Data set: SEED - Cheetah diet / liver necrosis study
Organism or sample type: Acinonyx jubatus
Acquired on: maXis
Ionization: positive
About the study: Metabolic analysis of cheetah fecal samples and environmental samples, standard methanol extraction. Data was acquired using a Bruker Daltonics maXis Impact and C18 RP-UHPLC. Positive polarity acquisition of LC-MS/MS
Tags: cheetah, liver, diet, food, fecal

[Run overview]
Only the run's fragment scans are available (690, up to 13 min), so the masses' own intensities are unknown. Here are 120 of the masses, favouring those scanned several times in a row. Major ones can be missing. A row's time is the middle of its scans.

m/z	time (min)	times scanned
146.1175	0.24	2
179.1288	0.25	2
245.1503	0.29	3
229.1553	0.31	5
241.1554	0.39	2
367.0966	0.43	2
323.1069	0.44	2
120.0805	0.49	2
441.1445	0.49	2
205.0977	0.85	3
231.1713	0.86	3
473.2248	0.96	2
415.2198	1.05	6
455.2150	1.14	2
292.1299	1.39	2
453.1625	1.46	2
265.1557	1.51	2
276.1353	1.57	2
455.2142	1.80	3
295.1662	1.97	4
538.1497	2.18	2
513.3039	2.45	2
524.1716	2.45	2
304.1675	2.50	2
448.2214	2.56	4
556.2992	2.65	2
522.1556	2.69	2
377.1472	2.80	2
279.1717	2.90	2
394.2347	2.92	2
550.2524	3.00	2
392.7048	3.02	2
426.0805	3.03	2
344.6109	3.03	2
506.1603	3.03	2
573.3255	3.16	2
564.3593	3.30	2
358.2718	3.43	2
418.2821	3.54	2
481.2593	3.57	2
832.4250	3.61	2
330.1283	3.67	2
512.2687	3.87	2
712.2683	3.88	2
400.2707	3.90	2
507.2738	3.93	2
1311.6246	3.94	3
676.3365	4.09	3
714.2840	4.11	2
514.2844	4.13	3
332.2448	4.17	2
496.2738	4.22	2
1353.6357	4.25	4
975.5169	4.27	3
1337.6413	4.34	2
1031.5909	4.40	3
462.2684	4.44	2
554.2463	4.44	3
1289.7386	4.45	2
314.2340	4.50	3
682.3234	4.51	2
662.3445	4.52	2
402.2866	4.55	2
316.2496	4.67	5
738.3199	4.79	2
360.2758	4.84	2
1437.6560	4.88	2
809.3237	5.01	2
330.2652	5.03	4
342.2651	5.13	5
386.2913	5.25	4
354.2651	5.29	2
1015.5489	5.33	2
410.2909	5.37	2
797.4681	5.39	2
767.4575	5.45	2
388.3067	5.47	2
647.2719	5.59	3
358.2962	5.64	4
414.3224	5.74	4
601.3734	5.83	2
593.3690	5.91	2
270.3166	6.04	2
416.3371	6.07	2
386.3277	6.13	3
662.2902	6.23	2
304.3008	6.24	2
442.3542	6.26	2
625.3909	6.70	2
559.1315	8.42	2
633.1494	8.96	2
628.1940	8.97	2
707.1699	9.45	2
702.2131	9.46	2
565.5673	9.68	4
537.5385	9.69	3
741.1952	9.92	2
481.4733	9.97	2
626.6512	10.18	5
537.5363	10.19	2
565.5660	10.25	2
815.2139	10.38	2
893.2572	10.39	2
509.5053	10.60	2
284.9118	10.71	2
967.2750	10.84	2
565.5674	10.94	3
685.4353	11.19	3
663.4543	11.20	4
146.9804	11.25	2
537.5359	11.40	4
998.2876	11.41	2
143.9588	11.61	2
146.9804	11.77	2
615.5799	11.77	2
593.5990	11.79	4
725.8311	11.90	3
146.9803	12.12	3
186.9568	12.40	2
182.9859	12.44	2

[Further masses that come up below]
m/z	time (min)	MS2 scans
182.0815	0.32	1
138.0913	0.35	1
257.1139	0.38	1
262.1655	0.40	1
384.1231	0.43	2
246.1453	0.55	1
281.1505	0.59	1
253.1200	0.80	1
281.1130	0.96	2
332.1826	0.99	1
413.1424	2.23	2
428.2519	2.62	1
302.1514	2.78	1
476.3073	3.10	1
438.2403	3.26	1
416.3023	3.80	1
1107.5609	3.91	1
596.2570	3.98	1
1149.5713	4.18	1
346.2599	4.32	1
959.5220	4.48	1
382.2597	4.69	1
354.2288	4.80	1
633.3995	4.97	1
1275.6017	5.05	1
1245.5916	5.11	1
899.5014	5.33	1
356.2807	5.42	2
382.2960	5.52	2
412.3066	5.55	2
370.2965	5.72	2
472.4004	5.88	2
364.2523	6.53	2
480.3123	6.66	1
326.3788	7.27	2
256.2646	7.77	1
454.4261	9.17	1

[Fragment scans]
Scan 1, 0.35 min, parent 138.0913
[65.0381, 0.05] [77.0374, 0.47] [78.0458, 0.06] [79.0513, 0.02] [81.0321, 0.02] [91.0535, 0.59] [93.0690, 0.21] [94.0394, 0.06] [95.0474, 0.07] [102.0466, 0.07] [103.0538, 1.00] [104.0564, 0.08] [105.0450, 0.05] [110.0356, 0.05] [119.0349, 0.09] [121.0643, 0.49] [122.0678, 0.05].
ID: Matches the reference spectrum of Tyramine. Formula C8H11NO, ion [M+H]+, structure NCCc1ccc(O)cc1.
Peak formulas, by exact mass:
  m/z 91.0535 C7H7+ benzyl/tropylium
  m/z 93.0690 C7H9+ (loss of CH3NO)
  m/z 103.0538 C8H7+ (loss of H2O + NH3)
  m/z 121.0643 C8H9O+ (loss of NH3)

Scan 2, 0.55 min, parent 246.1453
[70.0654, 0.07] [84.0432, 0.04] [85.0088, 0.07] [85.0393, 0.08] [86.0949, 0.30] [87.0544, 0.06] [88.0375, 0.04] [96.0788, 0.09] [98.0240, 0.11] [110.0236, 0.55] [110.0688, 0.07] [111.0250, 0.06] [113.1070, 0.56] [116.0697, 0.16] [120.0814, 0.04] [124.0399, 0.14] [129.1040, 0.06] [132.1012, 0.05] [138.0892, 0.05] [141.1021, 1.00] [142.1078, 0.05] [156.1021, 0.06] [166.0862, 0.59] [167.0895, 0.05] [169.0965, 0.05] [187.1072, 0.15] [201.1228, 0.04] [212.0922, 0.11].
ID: Tentatively Asn-Leu, CC(C)CC(NC(=O)C(N)CC(N)=O)C(=O)O or a related isomer (C10H19N3O4, [M+H]+). Estimated probability 0.63.
Peak formulas, by exact mass:
  m/z 70.0654 C4H8N+
  m/z 85.0393 C3H5N2O+
  m/z 87.0544 C3H7N2O+
  m/z 98.0240 C4H4NO2+
  m/z 110.0236 C5H4NO2+
  m/z 113.1070 C6H13N2+
  m/z 116.0697 C5H10NO2+
  m/z 120.0814 C8H10N+
  m/z 124.0399 C6H6NO2+
  m/z 132.1012 C6H14NO2+
  m/z 141.1021 C7H13N2O+
  m/z 156.1021 C8H14NO2+ (loss of C2H6N2O2)
  m/z 166.0862 C9H12NO2+
  m/z 169.0965 C8H13N2O2+ (loss of C2H7NO2)
  m/z 187.1072 C8H15N2O3+ (loss of C2H5NO)
  m/z 201.1228 C9H17N2O3+ (loss of CH3NO)

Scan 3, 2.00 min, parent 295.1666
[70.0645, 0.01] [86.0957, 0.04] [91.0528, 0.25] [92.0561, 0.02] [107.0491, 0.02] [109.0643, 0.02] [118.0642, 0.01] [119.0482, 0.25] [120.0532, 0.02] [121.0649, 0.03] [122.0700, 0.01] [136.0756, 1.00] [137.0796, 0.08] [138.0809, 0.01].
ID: H-Tyr-Leu-OH, CC(C)CC(NC(=O)C(N)Cc1ccc(O)cc1)C(=O)O or a close isomer (C15H22N2O4, [M+H]+). Estimated probability 0.95.
Peak formulas, by exact mass:
  m/z 136.0756 C8H10NO+
Structure candidates for C15H22N2O4 [M+H]+, most likely first:
  41% H-Tyr-Leu-OH, CC(C)CC(NC(=O)C(N)Cc1ccc(O)cc1)C(=O)O
  9% H-Tyr-Ile-OH, CCC(C)C(NC(=O)C(N)Cc1ccc(O)cc1)C(=O)O
  50% not listed

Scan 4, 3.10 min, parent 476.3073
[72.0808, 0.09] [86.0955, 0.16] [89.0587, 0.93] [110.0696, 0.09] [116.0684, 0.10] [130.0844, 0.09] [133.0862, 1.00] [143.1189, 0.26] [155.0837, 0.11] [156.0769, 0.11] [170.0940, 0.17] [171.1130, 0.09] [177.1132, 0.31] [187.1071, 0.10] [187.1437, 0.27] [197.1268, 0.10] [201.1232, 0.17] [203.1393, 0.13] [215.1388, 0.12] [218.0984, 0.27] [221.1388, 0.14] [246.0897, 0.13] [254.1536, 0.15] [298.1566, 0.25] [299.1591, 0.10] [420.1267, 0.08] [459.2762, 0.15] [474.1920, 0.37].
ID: [M+NH4]+ of C20H42O11, probably decaethylene glycol, OCCOCCOCCOCCOCCOCCOCCOCCOCCOCCO. Estimated probability 0.85.
Peak formulas, by exact mass:
  m/z 89.0587 C4H9O2+
  m/z 133.0862 C6H13O3+
  m/z 177.1132 C8H17O4+
  m/z 221.1388 C10H21O5+
  m/z 254.1536 C17H20NO+
Structure candidates for C20H42O11 [M+NH4]+, most likely first:
  85% decaethylene glycol, OCCOCCOCCOCCOCCOCCOCCOCCOCCOCCO
  15% not listed

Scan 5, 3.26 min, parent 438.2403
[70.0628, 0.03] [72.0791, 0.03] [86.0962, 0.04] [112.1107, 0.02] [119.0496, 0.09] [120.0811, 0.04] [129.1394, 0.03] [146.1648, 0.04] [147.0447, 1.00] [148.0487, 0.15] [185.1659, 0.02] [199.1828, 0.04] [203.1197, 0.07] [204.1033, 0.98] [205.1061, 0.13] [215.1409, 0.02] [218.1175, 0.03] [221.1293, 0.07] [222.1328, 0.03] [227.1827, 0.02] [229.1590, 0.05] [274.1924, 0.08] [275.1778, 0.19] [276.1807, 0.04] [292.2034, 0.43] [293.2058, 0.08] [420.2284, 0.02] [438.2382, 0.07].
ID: C25H31N3O4, [M+H]+: Dicoumaroyl Spermidine or an isomer (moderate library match). O=C(C=Cc1ccc(O)cc1)NCCCCNCCCNC(=O)C=Cc1ccc(O)cc1.
Peak formulas, by exact mass:
  m/z 119.0496 C8H7O+
  m/z 129.1394 C7H17N2+
  m/z 146.1648 C7H20N3+
  m/z 147.0447 C9H7O2+
  m/z 204.1033 C12H14NO2+
  m/z 221.1293 C12H17N2O2+
  m/z 274.1924 C16H24N3O+
  m/z 420.2284 C25H30N3O3+ (loss of H2O)
  m/z 438.2382 C25H32N3O4+ precursor

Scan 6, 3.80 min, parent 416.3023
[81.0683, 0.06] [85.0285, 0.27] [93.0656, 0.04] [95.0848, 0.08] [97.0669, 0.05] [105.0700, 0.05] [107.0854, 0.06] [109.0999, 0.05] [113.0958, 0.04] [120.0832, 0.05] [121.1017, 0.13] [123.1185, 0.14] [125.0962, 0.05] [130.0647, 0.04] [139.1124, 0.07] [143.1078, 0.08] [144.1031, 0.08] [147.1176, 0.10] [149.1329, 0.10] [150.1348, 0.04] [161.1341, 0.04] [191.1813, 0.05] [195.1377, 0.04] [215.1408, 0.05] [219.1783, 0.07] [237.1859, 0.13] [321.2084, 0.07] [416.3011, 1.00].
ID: [M+H]+ of CAR 15:1;O2, C22H41NO6 (rule-based lipid annotation). Only the carbons, unsaturation and extra oxygens of the chain are known.
Peak formulas, by exact mass:
  m/z 85.0285 C4H5O2+
  m/z 95.0848 C7H11+
  m/z 105.0700 C8H9+
  m/z 107.0854 C8H11+
  m/z 113.0958 C7H13O+
  m/z 121.1017 C9H13+
  m/z 125.0962 C8H13O+
  m/z 130.0647 C9H8N+
  m/z 139.1124 C9H15O+
  m/z 143.1078 C8H15O2+
  m/z 144.1031 C7H14NO2+
  m/z 147.1176 C11H15+
  m/z 149.1329 C11H17+
  m/z 195.1377 C12H19O2+
  m/z 237.1859 C15H25O2+
  m/z 321.2084 C19H29O4+
  m/z 416.3011 C22H42NO6+ precursor

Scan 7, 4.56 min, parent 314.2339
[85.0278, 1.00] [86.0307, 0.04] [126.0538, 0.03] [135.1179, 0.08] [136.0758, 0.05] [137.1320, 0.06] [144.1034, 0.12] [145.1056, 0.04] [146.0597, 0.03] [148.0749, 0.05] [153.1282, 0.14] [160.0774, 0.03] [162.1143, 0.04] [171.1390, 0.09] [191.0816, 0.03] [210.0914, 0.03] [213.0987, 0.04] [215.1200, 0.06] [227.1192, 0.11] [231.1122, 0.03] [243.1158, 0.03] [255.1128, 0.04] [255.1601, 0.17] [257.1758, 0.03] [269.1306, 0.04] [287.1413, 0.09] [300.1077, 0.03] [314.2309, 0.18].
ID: CAR 10:1, C17H31NO4, [M+H]+; acylcarnitine by its class-specific fragments. The chain is known only by its carbons and double bonds.
Peak formulas, by exact mass:
  m/z 85.0278 C4H5O2+
  m/z 135.1179 C10H15+
  m/z 136.0758 C8H10NO+
  m/z 137.1320 C10H17+
  m/z 148.0749 C9H10NO+
  m/z 153.1282 C10H17O+
  m/z 171.1390 C10H19O2+
  m/z 255.1601 C14H23O4+ (loss of C3H9N)
  m/z 314.2309 C17H32NO4+ precursor

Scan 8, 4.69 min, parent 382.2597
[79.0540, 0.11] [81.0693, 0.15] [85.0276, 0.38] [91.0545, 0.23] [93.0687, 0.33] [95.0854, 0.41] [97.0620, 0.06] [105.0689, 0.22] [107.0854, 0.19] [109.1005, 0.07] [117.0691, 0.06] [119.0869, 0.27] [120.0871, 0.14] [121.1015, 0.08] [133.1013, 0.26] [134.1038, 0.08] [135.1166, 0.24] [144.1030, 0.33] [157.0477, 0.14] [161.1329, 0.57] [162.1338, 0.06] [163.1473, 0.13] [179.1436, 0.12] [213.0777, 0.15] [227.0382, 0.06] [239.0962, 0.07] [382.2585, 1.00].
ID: Lipid: CAR 14:3;O (C21H35NO5, [M+H]+). Only the carbons, unsaturation and extra oxygens of the chain are known.
Peak formulas, by exact mass:
  m/z 79.0540 C6H7+
  m/z 81.0693 C6H9+
  m/z 85.0276 C4H5O2+
  m/z 91.0545 C7H7+
  m/z 95.0854 C7H11+
  m/z 105.0689 C8H9+
  m/z 107.0854 C8H11+
  m/z 109.1005 C8H13+
  m/z 117.0691 C9H9+
  m/z 121.1015 C9H13+
  m/z 133.1013 C10H13+
  m/z 135.1166 C10H15+
  m/z 144.1030 C7H14NO2+
  m/z 161.1329 C12H17+
  m/z 163.1473 C12H19+
  m/z 179.1436 C12H19O+
  m/z 382.2585 C21H36NO5+ precursor

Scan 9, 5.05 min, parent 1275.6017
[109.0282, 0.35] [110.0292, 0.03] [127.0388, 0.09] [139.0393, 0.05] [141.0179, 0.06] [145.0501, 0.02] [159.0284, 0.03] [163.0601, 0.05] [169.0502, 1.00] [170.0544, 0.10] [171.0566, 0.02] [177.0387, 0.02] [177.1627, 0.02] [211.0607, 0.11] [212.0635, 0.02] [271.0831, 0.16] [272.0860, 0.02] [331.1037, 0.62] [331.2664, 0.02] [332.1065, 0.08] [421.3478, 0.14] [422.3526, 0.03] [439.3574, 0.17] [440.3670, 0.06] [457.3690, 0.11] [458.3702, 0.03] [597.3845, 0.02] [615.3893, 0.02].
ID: [M+H]+ of C61H94O28; probably Soyasaponin Af, CC(=O)OCC1OC(OC2C(O)COC(OC3C(O)C(C)(C)CC4C5=CCC6C7(C)CCC(OC8OC(C(=O)O)C(O)C(O)C8OC8OC(CO)C(O)C(O)C8O)C(C)(CO)C7CCC6(C)C5(C)CCC43C)C2O)C(OC(C)=O)C(OC(C)=O)C1OC(C)=O or a near isomer. Estimated probability 0.78.
Peak formulas, by exact mass:
  m/z 109.0282 C6H5O2+
  m/z 127.0388 C6H7O3+
  m/z 139.0393 C7H7O3+
  m/z 141.0179 C6H5O4+
  m/z 163.0601 C6H11O5+
  m/z 169.0502 C8H9O4+
  m/z 211.0607 C10H11O5+
  m/z 271.0831 C12H15O7+
  m/z 331.1037 C14H19O9+
  m/z 421.3478 C30H45O+
  m/z 439.3574 C30H47O2+
  m/z 457.3690 C30H49O3+

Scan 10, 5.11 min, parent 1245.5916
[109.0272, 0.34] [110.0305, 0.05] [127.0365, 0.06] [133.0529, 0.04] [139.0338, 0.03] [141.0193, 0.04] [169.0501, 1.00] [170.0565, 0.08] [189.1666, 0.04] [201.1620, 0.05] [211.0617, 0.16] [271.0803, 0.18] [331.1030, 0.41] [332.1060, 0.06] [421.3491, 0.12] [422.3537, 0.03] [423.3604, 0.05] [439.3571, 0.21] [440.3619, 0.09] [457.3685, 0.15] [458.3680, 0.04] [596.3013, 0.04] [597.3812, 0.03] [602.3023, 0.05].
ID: Tentatively Soyasaponin Ah, CC(=O)OCC1OC(OC2C(O)COC(OC3C(O)C(C)(C)CC4C5=CCC6C7(C)CCC(OC8OC(C(=O)O)C(O)C(O)C8OC8OCC(O)C(O)C8O)C(C)(CO)C7CCC6(C)C5(C)CCC43C)C2O)C(OC(C)=O)C(OC(C)=O)C1OC(C)=O or a related isomer (C60H92O27, [M+H]+). Estimated probability 0.69.
Peak formulas, by exact mass:
  m/z 169.0501 C8H9O4+
  m/z 211.0617 C10H11O5+
  m/z 271.0803 C12H15O7+
  m/z 331.1030 C14H19O9+
  m/z 421.3491 C30H45O+
  m/z 423.3604 C30H47O+
  m/z 439.3571 C30H47O2+
  m/z 457.3685 C30H49O3+

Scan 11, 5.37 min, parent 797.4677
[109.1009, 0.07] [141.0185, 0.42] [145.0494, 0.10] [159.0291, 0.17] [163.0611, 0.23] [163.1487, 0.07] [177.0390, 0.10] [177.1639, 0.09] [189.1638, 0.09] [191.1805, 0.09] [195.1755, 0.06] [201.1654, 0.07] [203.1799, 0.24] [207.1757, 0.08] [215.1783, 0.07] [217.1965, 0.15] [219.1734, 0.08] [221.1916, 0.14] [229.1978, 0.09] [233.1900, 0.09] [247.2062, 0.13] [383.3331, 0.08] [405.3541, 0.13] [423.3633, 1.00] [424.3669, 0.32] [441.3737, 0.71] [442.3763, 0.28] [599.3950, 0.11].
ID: Tentatively Soyasaponin III, CC1(C)CC(O)C2(C)CCC3(C)C(=CCC4C5(C)CCC(OC6OC(C(=O)O)C(O)C(O)C6OC6OC(CO)C(O)C(O)C6O)C(C)(CO)C5CCC43C)C2C1 or a related isomer (C42H68O14, [M+H]+). Estimated probability 0.69.
Peak formulas, by exact mass:
  m/z 109.1009 C8H13+
  m/z 141.0185 C6H5O4+
  m/z 145.0494 C6H9O4+
  m/z 159.0291 C6H7O5+
  m/z 163.0611 C6H11O5+
  m/z 163.1487 C12H19+
  m/z 177.0390 C6H9O6+
  m/z 177.1639 C13H21+
  m/z 189.1638 C14H21+
  m/z 191.1805 C14H23+
  m/z 195.1755 C13H23O+
  m/z 203.1799 C15H23+
  m/z 207.1757 C14H23O+
  m/z 215.1783 C16H23+
  m/z 217.1965 C16H25+
  m/z 219.1734 C15H23O+
  m/z 221.1916 C15H25O+
  m/z 233.1900 C16H25O+
  m/z 247.2062 C17H27O+
  m/z 383.3331 C27H43O+
  m/z 405.3541 C30H45+
  m/z 423.3633 C30H47O+
  m/z 441.3737 C30H49O2+
  m/z 599.3950 C36H55O7+

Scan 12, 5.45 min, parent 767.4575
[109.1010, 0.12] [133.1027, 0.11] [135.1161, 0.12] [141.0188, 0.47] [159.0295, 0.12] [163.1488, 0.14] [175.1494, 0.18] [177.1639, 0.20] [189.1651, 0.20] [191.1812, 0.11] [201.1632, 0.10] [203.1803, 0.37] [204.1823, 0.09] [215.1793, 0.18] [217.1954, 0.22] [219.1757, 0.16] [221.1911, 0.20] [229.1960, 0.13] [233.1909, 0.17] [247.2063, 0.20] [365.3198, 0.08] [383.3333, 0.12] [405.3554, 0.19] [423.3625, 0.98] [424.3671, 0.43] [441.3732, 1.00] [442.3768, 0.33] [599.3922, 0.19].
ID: [M+H]+ of C41H66O13; probably Soyasaponin IV, CC1(C)CC(O)C2(C)CCC3(C)C(=CCC4C5(C)CCC(OC6OC(C(=O)O)C(O)C(O)C6OC6OCC(O)C(O)C6O)C(C)(CO)C5CCC43C)C2C1 or a near isomer. Estimated probability 0.85.
Peak formulas, by exact mass:
  m/z 109.1010 C8H13+
  m/z 135.1161 C10H15+
  m/z 141.0188 C6H5O4+
  m/z 159.0295 C6H7O5+
  m/z 163.1488 C12H19+
  m/z 175.1494 C13H19+
  m/z 177.1639 C13H21+
  m/z 189.1651 C14H21+
  m/z 201.1632 C15H21+
  m/z 203.1803 C15H23+
  m/z 215.1793 C16H23+
  m/z 217.1954 C16H25+
  m/z 219.1757 C15H23O+
  m/z 221.1911 C15H25O+
  m/z 229.1960 C17H25+
  m/z 233.1909 C16H25O+
  m/z 247.2063 C17H27O+
  m/z 365.3198 C27H41+
  m/z 383.3333 C27H43O+
  m/z 405.3554 C23H49O5+
  m/z 423.3625 C30H47O+
  m/z 441.3732 C30H49O2+
  m/z 599.3922 C36H55O7+
Structure candidates for C41H66O13 [M+H]+, most likely first:
  31% Soyasaponin IV, CC1(C)CC(O)C2(C)CCC3(C)C(=CCC4C5(C)CCC(OC6OC(C(=O)O)C(O)C(O)C6OC6OCC(O)C(O)C6O)C(C)(CO)C5CCC43C)C2C1
  5% CC1(C)CC(O)C2(C)CCC3(C)C(=CCC4C5(C)CCC(OC6OC(C(=O)O)C(O)C(O)C6OC6OC(CO)C(O)C6O)C(C)(CO)C5CCC43C)C2C1
  64% not listed

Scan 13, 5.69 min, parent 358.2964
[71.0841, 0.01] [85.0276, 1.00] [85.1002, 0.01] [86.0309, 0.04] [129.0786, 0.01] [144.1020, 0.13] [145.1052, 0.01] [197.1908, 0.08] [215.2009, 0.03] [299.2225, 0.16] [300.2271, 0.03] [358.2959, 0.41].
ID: Level 3: CAR 13:0 | C20H39NO4 | [M+H]+.
Peak formulas, by exact mass:
  m/z 85.0276 C4H5O2+
  m/z 144.1020 C7H14NO2+
  m/z 197.1908 C13H25O+
  m/z 299.2225 C17H31O4+ (loss of C3H9N)
  m/z 358.2959 C20H40NO4+ precursor

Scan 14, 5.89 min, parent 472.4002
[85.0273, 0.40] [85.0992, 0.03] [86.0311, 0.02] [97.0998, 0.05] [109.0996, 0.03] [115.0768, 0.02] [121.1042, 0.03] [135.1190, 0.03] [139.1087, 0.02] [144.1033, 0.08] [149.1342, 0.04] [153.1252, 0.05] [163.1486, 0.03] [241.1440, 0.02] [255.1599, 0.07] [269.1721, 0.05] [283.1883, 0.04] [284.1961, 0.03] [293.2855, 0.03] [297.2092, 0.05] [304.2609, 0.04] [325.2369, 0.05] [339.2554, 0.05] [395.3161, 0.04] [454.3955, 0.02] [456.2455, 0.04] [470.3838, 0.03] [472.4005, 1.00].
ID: CAR 20:0;O, C27H53NO5, [M+H]+; acylcarnitine by its class-specific fragments.
Peak formulas, by exact mass:
  m/z 163.1486 C12H19+
  m/z 241.1440 C13H21O4+
  m/z 255.1599 C14H23O4+
  m/z 293.2855 C20H37O+
  m/z 395.3161 C24H43O4+
  m/z 472.4005 C27H54NO5+ precursor

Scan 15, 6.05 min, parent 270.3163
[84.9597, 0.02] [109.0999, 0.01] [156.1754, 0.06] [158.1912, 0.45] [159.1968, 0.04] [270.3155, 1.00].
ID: [M]+ of C18H40N, probably Dimethyldioctylammonium, CCCCCCCC[N+](C)(C)CCCCCCCC. Estimated probability 0.83. Class: Organonitrogen compounds.
Peak formulas, by exact mass:
  m/z 156.1754 C10H22N+
  m/z 158.1912 C10H24N+
  m/z 270.3155 C18H40N+ precursor
Structure candidates for C18H40N [M]+, most likely first:
  83% Dimethyldioctylammonium, CCCCCCCC[N+](C)(C)CCCCCCCC
  17% not listed

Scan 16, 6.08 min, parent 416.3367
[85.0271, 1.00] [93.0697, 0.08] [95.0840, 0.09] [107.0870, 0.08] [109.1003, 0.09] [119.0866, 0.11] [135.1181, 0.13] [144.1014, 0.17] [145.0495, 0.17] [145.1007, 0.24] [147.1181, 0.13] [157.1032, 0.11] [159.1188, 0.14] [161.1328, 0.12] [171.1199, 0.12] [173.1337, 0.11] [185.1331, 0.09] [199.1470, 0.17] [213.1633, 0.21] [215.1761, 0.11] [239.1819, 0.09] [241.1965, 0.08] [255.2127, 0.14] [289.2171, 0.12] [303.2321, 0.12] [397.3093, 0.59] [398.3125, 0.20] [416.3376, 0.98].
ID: CAR 16:0;O, C23H45NO5, [M+H]+; acylcarnitine by its class-specific fragments. The places of the oxygens and of any double bond are not determined.
Peak formulas, by exact mass:
  m/z 93.0697 C7H9+
  m/z 109.1003 C8H13+
  m/z 119.0866 C9H11+
  m/z 144.1014 C7H14NO2+
  m/z 145.0495 C6H9O4+
  m/z 145.1007 C11H13+
  m/z 161.1328 C12H17+
  m/z 173.1337 C13H17+
  m/z 185.1331 C14H17+
  m/z 199.1470 C15H19+
  m/z 213.1633 C16H21+
  m/z 303.2321 C20H31O2+
  m/z 416.3376 C23H46NO5+ precursor

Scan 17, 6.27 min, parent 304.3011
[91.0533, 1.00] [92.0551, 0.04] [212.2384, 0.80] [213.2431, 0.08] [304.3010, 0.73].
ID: Benzododecinium, CCCCCCCCCCCC[N+](C)(C)Cc1ccccc1 or a close isomer (C21H38N, [M]+). Estimated probability 0.97.
Peak formulas, by exact mass:
  m/z 91.0533 C7H7+
  m/z 212.2384 C14H30N+ (loss of C7H8)
  m/z 304.3010 C21H38N+ precursor

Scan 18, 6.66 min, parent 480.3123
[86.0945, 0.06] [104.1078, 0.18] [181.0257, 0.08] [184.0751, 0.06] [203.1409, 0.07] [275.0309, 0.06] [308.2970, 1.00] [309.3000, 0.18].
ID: Tentatively GP-NAE 18:1, CCCCCCCCC=CCCCCCCCC(=O)NCCOP(=O)(O)OCC(O)CO or a related isomer (C23H46NO7P, [M+H]+). Estimated probability 0.60. Class: Glycerophospholipids.
Peak formulas, by exact mass:
  m/z 104.1078 C5H14NO+
  m/z 181.0257 C5H10O5P+
  m/z 184.0751 C12H10NO+
  m/z 308.2970 C20H38NO+

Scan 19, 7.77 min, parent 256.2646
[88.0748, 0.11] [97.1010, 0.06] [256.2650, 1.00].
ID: Tentatively Palmitamide, CCCCCCCCCCCCCCCC(N)=O or a related isomer (C16H33NO, [M+H]+). A better scan would help confirm this. Estimated probability 0.58.
Peak formulas, by exact mass:
  m/z 88.0748 C4H10NO+
  m/z 97.1010 C7H13+
  m/z 256.2650 C16H34NO+ precursor
Structure candidates for C16H33NO [M+H]+, most likely first:
  29% Palmitamide, CCCCCCCCCCCCCCCC(N)=O
  71% not listed

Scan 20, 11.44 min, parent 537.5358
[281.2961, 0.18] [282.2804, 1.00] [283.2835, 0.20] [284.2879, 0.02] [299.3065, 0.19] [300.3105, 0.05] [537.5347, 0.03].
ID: Tentatively N-[2-(hexadecanoylamino)ethyl]hexadecanamide, CCCCCCCCCCCCCCCC(=O)NCCNC(=O)CCCCCCCCCCCCCCC or a related isomer (C34H68N2O2, [M+H]+). Estimated probability 0.68.
Peak formulas, by exact mass:
  m/z 281.2961 C18H37N2+
  m/z 282.2804 C18H36NO+
  m/z 299.3065 C18H39N2O+
  m/z 537.5347 C34H69N2O2+ precursor

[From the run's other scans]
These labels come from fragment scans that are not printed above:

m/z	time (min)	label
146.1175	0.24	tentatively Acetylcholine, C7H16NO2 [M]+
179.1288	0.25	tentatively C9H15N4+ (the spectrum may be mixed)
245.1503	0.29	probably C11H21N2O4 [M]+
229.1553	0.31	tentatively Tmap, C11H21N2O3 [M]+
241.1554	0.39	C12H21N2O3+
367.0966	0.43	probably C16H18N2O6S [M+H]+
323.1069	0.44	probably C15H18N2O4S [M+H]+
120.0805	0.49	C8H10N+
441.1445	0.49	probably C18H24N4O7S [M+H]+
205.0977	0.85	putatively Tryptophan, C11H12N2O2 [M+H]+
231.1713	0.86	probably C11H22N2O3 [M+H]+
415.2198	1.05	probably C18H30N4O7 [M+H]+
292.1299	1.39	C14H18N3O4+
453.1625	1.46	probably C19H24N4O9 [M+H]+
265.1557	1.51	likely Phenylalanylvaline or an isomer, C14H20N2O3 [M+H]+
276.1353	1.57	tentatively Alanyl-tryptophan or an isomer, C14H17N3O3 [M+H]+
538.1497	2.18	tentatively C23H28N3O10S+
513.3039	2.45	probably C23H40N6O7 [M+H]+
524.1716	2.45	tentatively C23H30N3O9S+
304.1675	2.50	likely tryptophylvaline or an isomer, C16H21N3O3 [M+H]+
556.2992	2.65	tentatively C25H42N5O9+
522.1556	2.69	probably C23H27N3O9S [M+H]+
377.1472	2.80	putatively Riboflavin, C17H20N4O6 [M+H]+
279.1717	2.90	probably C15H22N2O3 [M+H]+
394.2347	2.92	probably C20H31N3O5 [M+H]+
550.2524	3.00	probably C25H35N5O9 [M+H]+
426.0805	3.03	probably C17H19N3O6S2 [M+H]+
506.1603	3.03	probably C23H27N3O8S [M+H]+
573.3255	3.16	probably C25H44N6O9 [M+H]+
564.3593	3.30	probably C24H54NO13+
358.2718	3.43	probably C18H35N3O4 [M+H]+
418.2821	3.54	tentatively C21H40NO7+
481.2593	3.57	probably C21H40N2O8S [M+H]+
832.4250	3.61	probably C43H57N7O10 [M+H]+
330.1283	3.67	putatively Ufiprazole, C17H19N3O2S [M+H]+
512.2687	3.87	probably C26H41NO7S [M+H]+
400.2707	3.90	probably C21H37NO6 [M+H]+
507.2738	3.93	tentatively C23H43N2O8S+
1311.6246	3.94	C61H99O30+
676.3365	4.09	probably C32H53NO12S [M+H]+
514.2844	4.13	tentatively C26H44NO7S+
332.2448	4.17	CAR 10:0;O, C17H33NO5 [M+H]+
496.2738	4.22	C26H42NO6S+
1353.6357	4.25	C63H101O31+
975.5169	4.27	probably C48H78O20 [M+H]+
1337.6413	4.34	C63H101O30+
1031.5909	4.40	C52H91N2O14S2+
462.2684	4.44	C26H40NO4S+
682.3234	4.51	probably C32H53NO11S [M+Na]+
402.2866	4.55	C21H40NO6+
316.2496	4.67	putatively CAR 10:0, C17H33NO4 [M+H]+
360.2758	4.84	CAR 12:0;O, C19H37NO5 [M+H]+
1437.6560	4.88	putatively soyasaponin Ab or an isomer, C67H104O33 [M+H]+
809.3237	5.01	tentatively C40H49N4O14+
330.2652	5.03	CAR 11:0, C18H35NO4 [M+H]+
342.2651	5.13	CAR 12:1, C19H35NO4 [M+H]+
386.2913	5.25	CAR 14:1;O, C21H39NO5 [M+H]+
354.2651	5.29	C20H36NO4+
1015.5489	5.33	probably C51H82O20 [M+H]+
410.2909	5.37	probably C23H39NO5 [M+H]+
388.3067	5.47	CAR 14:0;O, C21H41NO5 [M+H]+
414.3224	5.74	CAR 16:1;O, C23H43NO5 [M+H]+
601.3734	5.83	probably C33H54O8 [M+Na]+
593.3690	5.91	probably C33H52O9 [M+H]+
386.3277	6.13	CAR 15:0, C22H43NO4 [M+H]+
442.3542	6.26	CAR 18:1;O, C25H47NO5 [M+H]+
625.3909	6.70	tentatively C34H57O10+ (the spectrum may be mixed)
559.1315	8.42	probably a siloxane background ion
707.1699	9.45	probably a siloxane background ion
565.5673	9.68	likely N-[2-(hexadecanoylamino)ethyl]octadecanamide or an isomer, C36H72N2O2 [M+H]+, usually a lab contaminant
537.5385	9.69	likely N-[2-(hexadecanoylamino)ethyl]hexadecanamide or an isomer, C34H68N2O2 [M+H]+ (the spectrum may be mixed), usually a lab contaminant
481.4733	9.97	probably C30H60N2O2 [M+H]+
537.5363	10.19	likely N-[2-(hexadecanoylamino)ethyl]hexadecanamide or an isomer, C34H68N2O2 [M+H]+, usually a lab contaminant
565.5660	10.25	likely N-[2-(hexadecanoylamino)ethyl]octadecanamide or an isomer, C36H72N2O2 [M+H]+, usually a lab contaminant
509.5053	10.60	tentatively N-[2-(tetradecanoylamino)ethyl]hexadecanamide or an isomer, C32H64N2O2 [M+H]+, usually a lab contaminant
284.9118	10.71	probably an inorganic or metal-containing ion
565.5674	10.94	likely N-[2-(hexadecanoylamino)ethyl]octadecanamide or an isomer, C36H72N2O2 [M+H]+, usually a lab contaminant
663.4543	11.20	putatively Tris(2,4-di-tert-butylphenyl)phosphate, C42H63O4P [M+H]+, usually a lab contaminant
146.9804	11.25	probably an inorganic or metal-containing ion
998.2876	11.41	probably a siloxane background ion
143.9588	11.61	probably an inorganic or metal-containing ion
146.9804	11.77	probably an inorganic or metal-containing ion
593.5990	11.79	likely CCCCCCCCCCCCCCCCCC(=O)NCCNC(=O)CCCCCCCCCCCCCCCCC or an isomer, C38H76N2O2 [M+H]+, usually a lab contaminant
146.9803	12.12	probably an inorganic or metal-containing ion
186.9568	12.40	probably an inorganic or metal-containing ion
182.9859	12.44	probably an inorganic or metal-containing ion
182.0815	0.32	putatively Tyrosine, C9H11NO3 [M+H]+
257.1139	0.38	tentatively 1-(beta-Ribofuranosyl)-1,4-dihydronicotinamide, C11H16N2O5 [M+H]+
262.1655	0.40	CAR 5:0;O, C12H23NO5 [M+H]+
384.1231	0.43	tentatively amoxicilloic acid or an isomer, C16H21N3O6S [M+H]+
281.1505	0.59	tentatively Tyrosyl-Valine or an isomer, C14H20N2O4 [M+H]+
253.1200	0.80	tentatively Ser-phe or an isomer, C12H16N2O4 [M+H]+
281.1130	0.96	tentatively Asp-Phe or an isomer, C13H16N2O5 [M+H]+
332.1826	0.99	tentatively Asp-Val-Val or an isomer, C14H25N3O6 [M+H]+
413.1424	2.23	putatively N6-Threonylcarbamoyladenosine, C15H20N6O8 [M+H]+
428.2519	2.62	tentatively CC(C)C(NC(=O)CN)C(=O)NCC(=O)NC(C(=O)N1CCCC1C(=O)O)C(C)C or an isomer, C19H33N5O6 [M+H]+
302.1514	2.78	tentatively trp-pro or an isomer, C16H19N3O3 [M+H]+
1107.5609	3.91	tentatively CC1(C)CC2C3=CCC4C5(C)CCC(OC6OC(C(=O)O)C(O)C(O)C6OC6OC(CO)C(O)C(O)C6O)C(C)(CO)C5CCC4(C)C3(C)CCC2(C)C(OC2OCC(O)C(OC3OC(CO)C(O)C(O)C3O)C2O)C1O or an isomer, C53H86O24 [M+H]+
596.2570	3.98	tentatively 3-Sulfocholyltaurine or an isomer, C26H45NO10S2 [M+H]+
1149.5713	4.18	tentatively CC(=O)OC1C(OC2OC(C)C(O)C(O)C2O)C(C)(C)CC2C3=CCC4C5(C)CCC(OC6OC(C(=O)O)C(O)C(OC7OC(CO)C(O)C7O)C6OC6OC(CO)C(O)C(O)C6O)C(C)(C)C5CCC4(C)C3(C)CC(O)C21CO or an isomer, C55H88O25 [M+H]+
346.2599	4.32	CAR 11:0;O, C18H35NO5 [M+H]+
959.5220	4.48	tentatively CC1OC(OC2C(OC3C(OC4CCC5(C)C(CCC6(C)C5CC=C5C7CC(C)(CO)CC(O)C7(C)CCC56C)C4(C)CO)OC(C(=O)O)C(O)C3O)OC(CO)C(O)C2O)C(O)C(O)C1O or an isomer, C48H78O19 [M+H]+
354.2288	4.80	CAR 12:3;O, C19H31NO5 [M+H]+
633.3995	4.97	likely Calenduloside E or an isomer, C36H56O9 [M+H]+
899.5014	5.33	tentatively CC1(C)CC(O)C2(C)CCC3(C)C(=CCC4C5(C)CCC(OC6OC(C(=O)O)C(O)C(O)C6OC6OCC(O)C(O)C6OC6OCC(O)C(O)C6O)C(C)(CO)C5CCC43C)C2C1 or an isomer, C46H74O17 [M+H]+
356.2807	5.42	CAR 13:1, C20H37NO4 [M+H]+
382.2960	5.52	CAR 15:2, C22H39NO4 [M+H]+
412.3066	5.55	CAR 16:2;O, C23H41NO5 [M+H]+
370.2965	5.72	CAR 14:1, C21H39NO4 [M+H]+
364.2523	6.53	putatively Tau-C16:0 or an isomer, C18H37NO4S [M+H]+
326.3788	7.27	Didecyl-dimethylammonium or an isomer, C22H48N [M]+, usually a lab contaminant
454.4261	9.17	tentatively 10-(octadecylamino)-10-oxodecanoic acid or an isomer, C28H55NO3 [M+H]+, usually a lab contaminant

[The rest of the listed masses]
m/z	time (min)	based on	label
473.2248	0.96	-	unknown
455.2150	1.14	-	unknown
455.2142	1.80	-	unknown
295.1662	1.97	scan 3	H-Tyr-Leu-OH or an isomer, C15H22N2O4 [M+H]+
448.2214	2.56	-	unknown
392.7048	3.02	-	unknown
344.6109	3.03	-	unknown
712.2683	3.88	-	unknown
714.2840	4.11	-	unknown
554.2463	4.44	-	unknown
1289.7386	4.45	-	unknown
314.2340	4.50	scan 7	CAR 10:1, C17H31NO4 [M+H]+
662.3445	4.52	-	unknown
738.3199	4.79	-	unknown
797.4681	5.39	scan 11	tentatively Soyasaponin III or an isomer, C42H68O14 [M+H]+
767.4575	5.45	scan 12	likely Soyasaponin IV or an isomer, C41H66O13 [M+H]+
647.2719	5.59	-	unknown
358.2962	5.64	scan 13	CAR 13:0, C20H39NO4 [M+H]+
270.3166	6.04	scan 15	likely Dimethyldioctylammonium, C18H40N [M]+, usually a lab contaminant
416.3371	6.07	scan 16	CAR 16:0;O, C23H45NO5 [M+H]+
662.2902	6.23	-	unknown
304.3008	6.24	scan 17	Benzododecinium or an isomer, C21H38N [M]+, usually a lab contaminant
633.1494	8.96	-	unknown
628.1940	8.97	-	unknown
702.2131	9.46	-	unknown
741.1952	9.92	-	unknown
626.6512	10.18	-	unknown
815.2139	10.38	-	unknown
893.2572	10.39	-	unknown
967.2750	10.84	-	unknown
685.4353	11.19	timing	probably [M+Na]+ of the molecule that gives 663.4543 (putatively Tris(2,4-di-tert-butylphenyl)phosphate), usually a lab contaminant
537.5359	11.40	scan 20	tentatively N-[2-(hexadecanoylamino)ethyl]hexadecanamide or an isomer, C34H68N2O2 [M+H]+, usually a lab contaminant
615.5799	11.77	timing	probably [M+Na]+ of the molecule that gives 593.5990 (C38H76N2O2), usually a lab contaminant
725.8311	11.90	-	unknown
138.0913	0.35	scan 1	putatively Tyramine, C8H11NO [M+H]+
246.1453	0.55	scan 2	tentatively Asn-Leu or an isomer, C10H19N3O4 [M+H]+
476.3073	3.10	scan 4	likely decaethylene glycol, C20H42O11 [M+NH4]+, usually a lab contaminant
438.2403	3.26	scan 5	tentatively Dicoumaroyl Spermidine or an isomer, C25H31N3O4 [M+H]+
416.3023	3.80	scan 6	CAR 15:1;O2, C22H41NO6 [M+H]+
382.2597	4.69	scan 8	CAR 14:3;O, C21H35NO5 [M+H]+
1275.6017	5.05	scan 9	likely Soyasaponin Af or an isomer, C61H94O28 [M+H]+
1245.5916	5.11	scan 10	tentatively Soyasaponin Ah or an isomer, C60H92O27 [M+H]+
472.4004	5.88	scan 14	CAR 20:0;O, C27H53NO5 [M+H]+
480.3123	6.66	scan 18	tentatively GP-NAE 18:1 or an isomer, C23H46NO7P [M+H]+
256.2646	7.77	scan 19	tentatively Palmitamide or an isomer, C16H33NO [M+H]+, usually a lab contaminant

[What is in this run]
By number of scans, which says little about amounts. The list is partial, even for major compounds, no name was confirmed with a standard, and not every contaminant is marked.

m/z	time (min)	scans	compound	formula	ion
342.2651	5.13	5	CAR 12:1	C19H35NO4	[M+H]+
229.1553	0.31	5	tentatively Tmap	C11H21N2O3	[M]+
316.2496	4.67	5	putatively CAR 10:0	C17H33NO4	[M+H]+
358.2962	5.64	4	CAR 13:0	C20H39NO4	[M+H]+
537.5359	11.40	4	tentatively N-[2-(hexadecanoylamino)ethyl]hexadecanamide or an isomer, usually a lab contaminant	C34H68N2O2	[M+H]+
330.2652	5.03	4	CAR 11:0	C18H35NO4	[M+H]+
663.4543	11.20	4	putatively Tris(2,4-di-tert-butylphenyl)phosphate, usually a lab contaminant	C42H63O4P	[M+H]+
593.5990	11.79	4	likely CCCCCCCCCCCCCCCCCC(=O)NCCNC(=O)CCCCCCCCCCCCCCCCC or an isomer, usually a lab contaminant	C38H76N2O2	[M+H]+
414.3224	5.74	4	CAR 16:1;O	C23H43NO5	[M+H]+
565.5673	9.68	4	likely N-[2-(hexadecanoylamino)ethyl]octadecanamide or an isomer, usually a lab contaminant	C36H72N2O2	[M+H]+
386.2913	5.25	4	CAR 14:1;O	C21H39NO5	[M+H]+
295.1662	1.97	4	H-Tyr-Leu-OH or an isomer	C15H22N2O4	[M+H]+
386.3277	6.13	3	CAR 15:0	C22H43NO4	[M+H]+
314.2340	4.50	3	CAR 10:1	C17H31NO4	[M+H]+
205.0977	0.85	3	putatively Tryptophan	C11H12N2O2	[M+H]+
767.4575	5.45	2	likely Soyasaponin IV or an isomer	C41H66O13	[M+H]+
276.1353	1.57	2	tentatively Alanyl-tryptophan or an isomer	C14H17N3O3	[M+H]+
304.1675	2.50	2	likely tryptophylvaline or an isomer	C16H21N3O3	[M+H]+
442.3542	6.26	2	CAR 18:1;O	C25H47NO5	[M+H]+
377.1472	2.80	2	putatively Riboflavin	C17H20N4O6	[M+H]+
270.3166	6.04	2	likely Dimethyldioctylammonium, usually a lab contaminant	C18H40N	[M]+
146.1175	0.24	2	tentatively Acetylcholine	C7H16NO2	[M]+
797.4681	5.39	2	tentatively Soyasaponin III or an isomer	C42H68O14	[M+H]+
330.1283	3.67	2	putatively Ufiprazole	C17H19N3O2S	[M+H]+
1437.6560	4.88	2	putatively soyasaponin Ab or an isomer	C67H104O33	[M+H]+
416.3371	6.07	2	CAR 16:0;O	C23H45NO5	[M+H]+
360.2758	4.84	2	CAR 12:0;O	C19H37NO5	[M+H]+
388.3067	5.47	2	CAR 14:0;O	C21H41NO5	[M+H]+
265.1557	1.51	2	likely Phenylalanylvaline or an isomer	C14H20N2O3	[M+H]+
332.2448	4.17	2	CAR 10:0;O	C17H33NO5	[M+H]+
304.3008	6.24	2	Benzododecinium or an isomer, usually a lab contaminant	C21H38N	[M]+
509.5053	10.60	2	tentatively N-[2-(tetradecanoylamino)ethyl]hexadecanamide or an isomer, usually a lab contaminant	C32H64N2O2	[M+H]+
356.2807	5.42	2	CAR 13:1	C20H37NO4	[M+H]+
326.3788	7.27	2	Didecyl-dimethylammonium or an isomer, usually a lab contaminant	C22H48N	[M]+
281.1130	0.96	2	tentatively Asp-Phe or an isomer	C13H16N2O5	[M+H]+
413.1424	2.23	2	putatively N6-Threonylcarbamoyladenosine	C15H20N6O8	[M+H]+
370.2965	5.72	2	CAR 14:1	C21H39NO4	[M+H]+
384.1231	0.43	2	tentatively amoxicilloic acid or an isomer	C16H21N3O6S	[M+H]+
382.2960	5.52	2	CAR 15:2	C22H39NO4	[M+H]+
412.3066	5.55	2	CAR 16:2;O	C23H41NO5	[M+H]+
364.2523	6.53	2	putatively Tau-C16:0 or an isomer	C18H37NO4S	[M+H]+
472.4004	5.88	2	CAR 20:0;O	C27H53NO5	[M+H]+
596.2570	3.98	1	tentatively 3-Sulfocholyltaurine or an isomer	C26H45NO10S2	[M+H]+
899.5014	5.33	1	tentatively CC1(C)CC(O)C2(C)CCC3(C)C(=CCC4C5(C)CCC(OC6OC(C(=O)O)C(O)C(O)C6OC6OCC(O)C(O)C6OC6OCC(O)C(O)C6O)C(C)(CO)C5CCC43C)C2C1 or an isomer	C46H74O17	[M+H]+
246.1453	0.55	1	tentatively Asn-Leu or an isomer	C10H19N3O4	[M+H]+
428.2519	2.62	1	tentatively CC(C)C(NC(=O)CN)C(=O)NCC(=O)NC(C(=O)N1CCCC1C(=O)O)C(C)C or an isomer	C19H33N5O6	[M+H]+
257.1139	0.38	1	tentatively 1-(beta-Ribofuranosyl)-1,4-dihydronicotinamide	C11H16N2O5	[M+H]+
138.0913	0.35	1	putatively Tyramine	C8H11NO	[M+H]+
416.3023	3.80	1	CAR 15:1;O2	C22H41NO6	[M+H]+
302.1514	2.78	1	tentatively trp-pro or an isomer	C16H19N3O3	[M+H]+
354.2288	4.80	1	CAR 12:3;O	C19H31NO5	[M+H]+
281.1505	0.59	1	tentatively Tyrosyl-Valine or an isomer	C14H20N2O4	[M+H]+
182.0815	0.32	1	putatively Tyrosine	C9H11NO3	[M+H]+
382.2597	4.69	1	CAR 14:3;O	C21H35NO5	[M+H]+
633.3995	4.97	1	likely Calenduloside E or an isomer	C36H56O9	[M+H]+
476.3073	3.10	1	likely decaethylene glycol, usually a lab contaminant	C20H42O11	[M+NH4]+
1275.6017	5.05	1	likely Soyasaponin Af or an isomer	C61H94O28	[M+H]+
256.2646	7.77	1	tentatively Palmitamide or an isomer, usually a lab contaminant	C16H33NO	[M+H]+
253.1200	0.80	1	tentatively Ser-phe or an isomer	C12H16N2O4	[M+H]+
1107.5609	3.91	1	tentatively CC1(C)CC2C3=CCC4C5(C)CCC(OC6OC(C(=O)O)C(O)C(O)C6OC6OC(CO)C(O)C(O)C6O)C(C)(CO)C5CCC4(C)C3(C)CCC2(C)C(OC2OCC(O)C(OC3OC(CO)C(O)C(O)C3O)C2O)C1O or an isomer	C53H86O24	[M+H]+
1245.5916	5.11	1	tentatively Soyasaponin Ah or an isomer	C60H92O27	[M+H]+
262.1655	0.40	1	CAR 5:0;O	C12H23NO5	[M+H]+
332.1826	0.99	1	tentatively Asp-Val-Val or an isomer	C14H25N3O6	[M+H]+
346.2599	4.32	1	CAR 11:0;O	C18H35NO5	[M+H]+
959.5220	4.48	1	tentatively CC1OC(OC2C(OC3C(OC4CCC5(C)C(CCC6(C)C5CC=C5C7CC(C)(CO)CC(O)C7(C)CCC56C)C4(C)CO)OC(C(=O)O)C(O)C3O)OC(CO)C(O)C2O)C(O)C(O)C1O or an isomer	C48H78O19	[M+H]+
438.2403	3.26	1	tentatively Dicoumaroyl Spermidine or an isomer	C25H31N3O4	[M+H]+
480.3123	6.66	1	tentatively GP-NAE 18:1 or an isomer	C23H46NO7P	[M+H]+
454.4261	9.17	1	tentatively 10-(octadecylamino)-10-oxodecanoic acid or an isomer, usually a lab contaminant	C28H55NO3	[M+H]+
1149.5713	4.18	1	tentatively CC(=O)OC1C(OC2OC(C)C(O)C(O)C2O)C(C)(C)CC2C3=CCC4C5(C)CCC(OC6OC(C(=O)O)C(O)C(OC7OC(CO)C(O)C7O)C6OC6OC(CO)C(O)C(O)C6O)C(C)(C)C5CCC4(C)C3(C)CC(O)C21CO or an isomer	C55H88O25	[M+H]+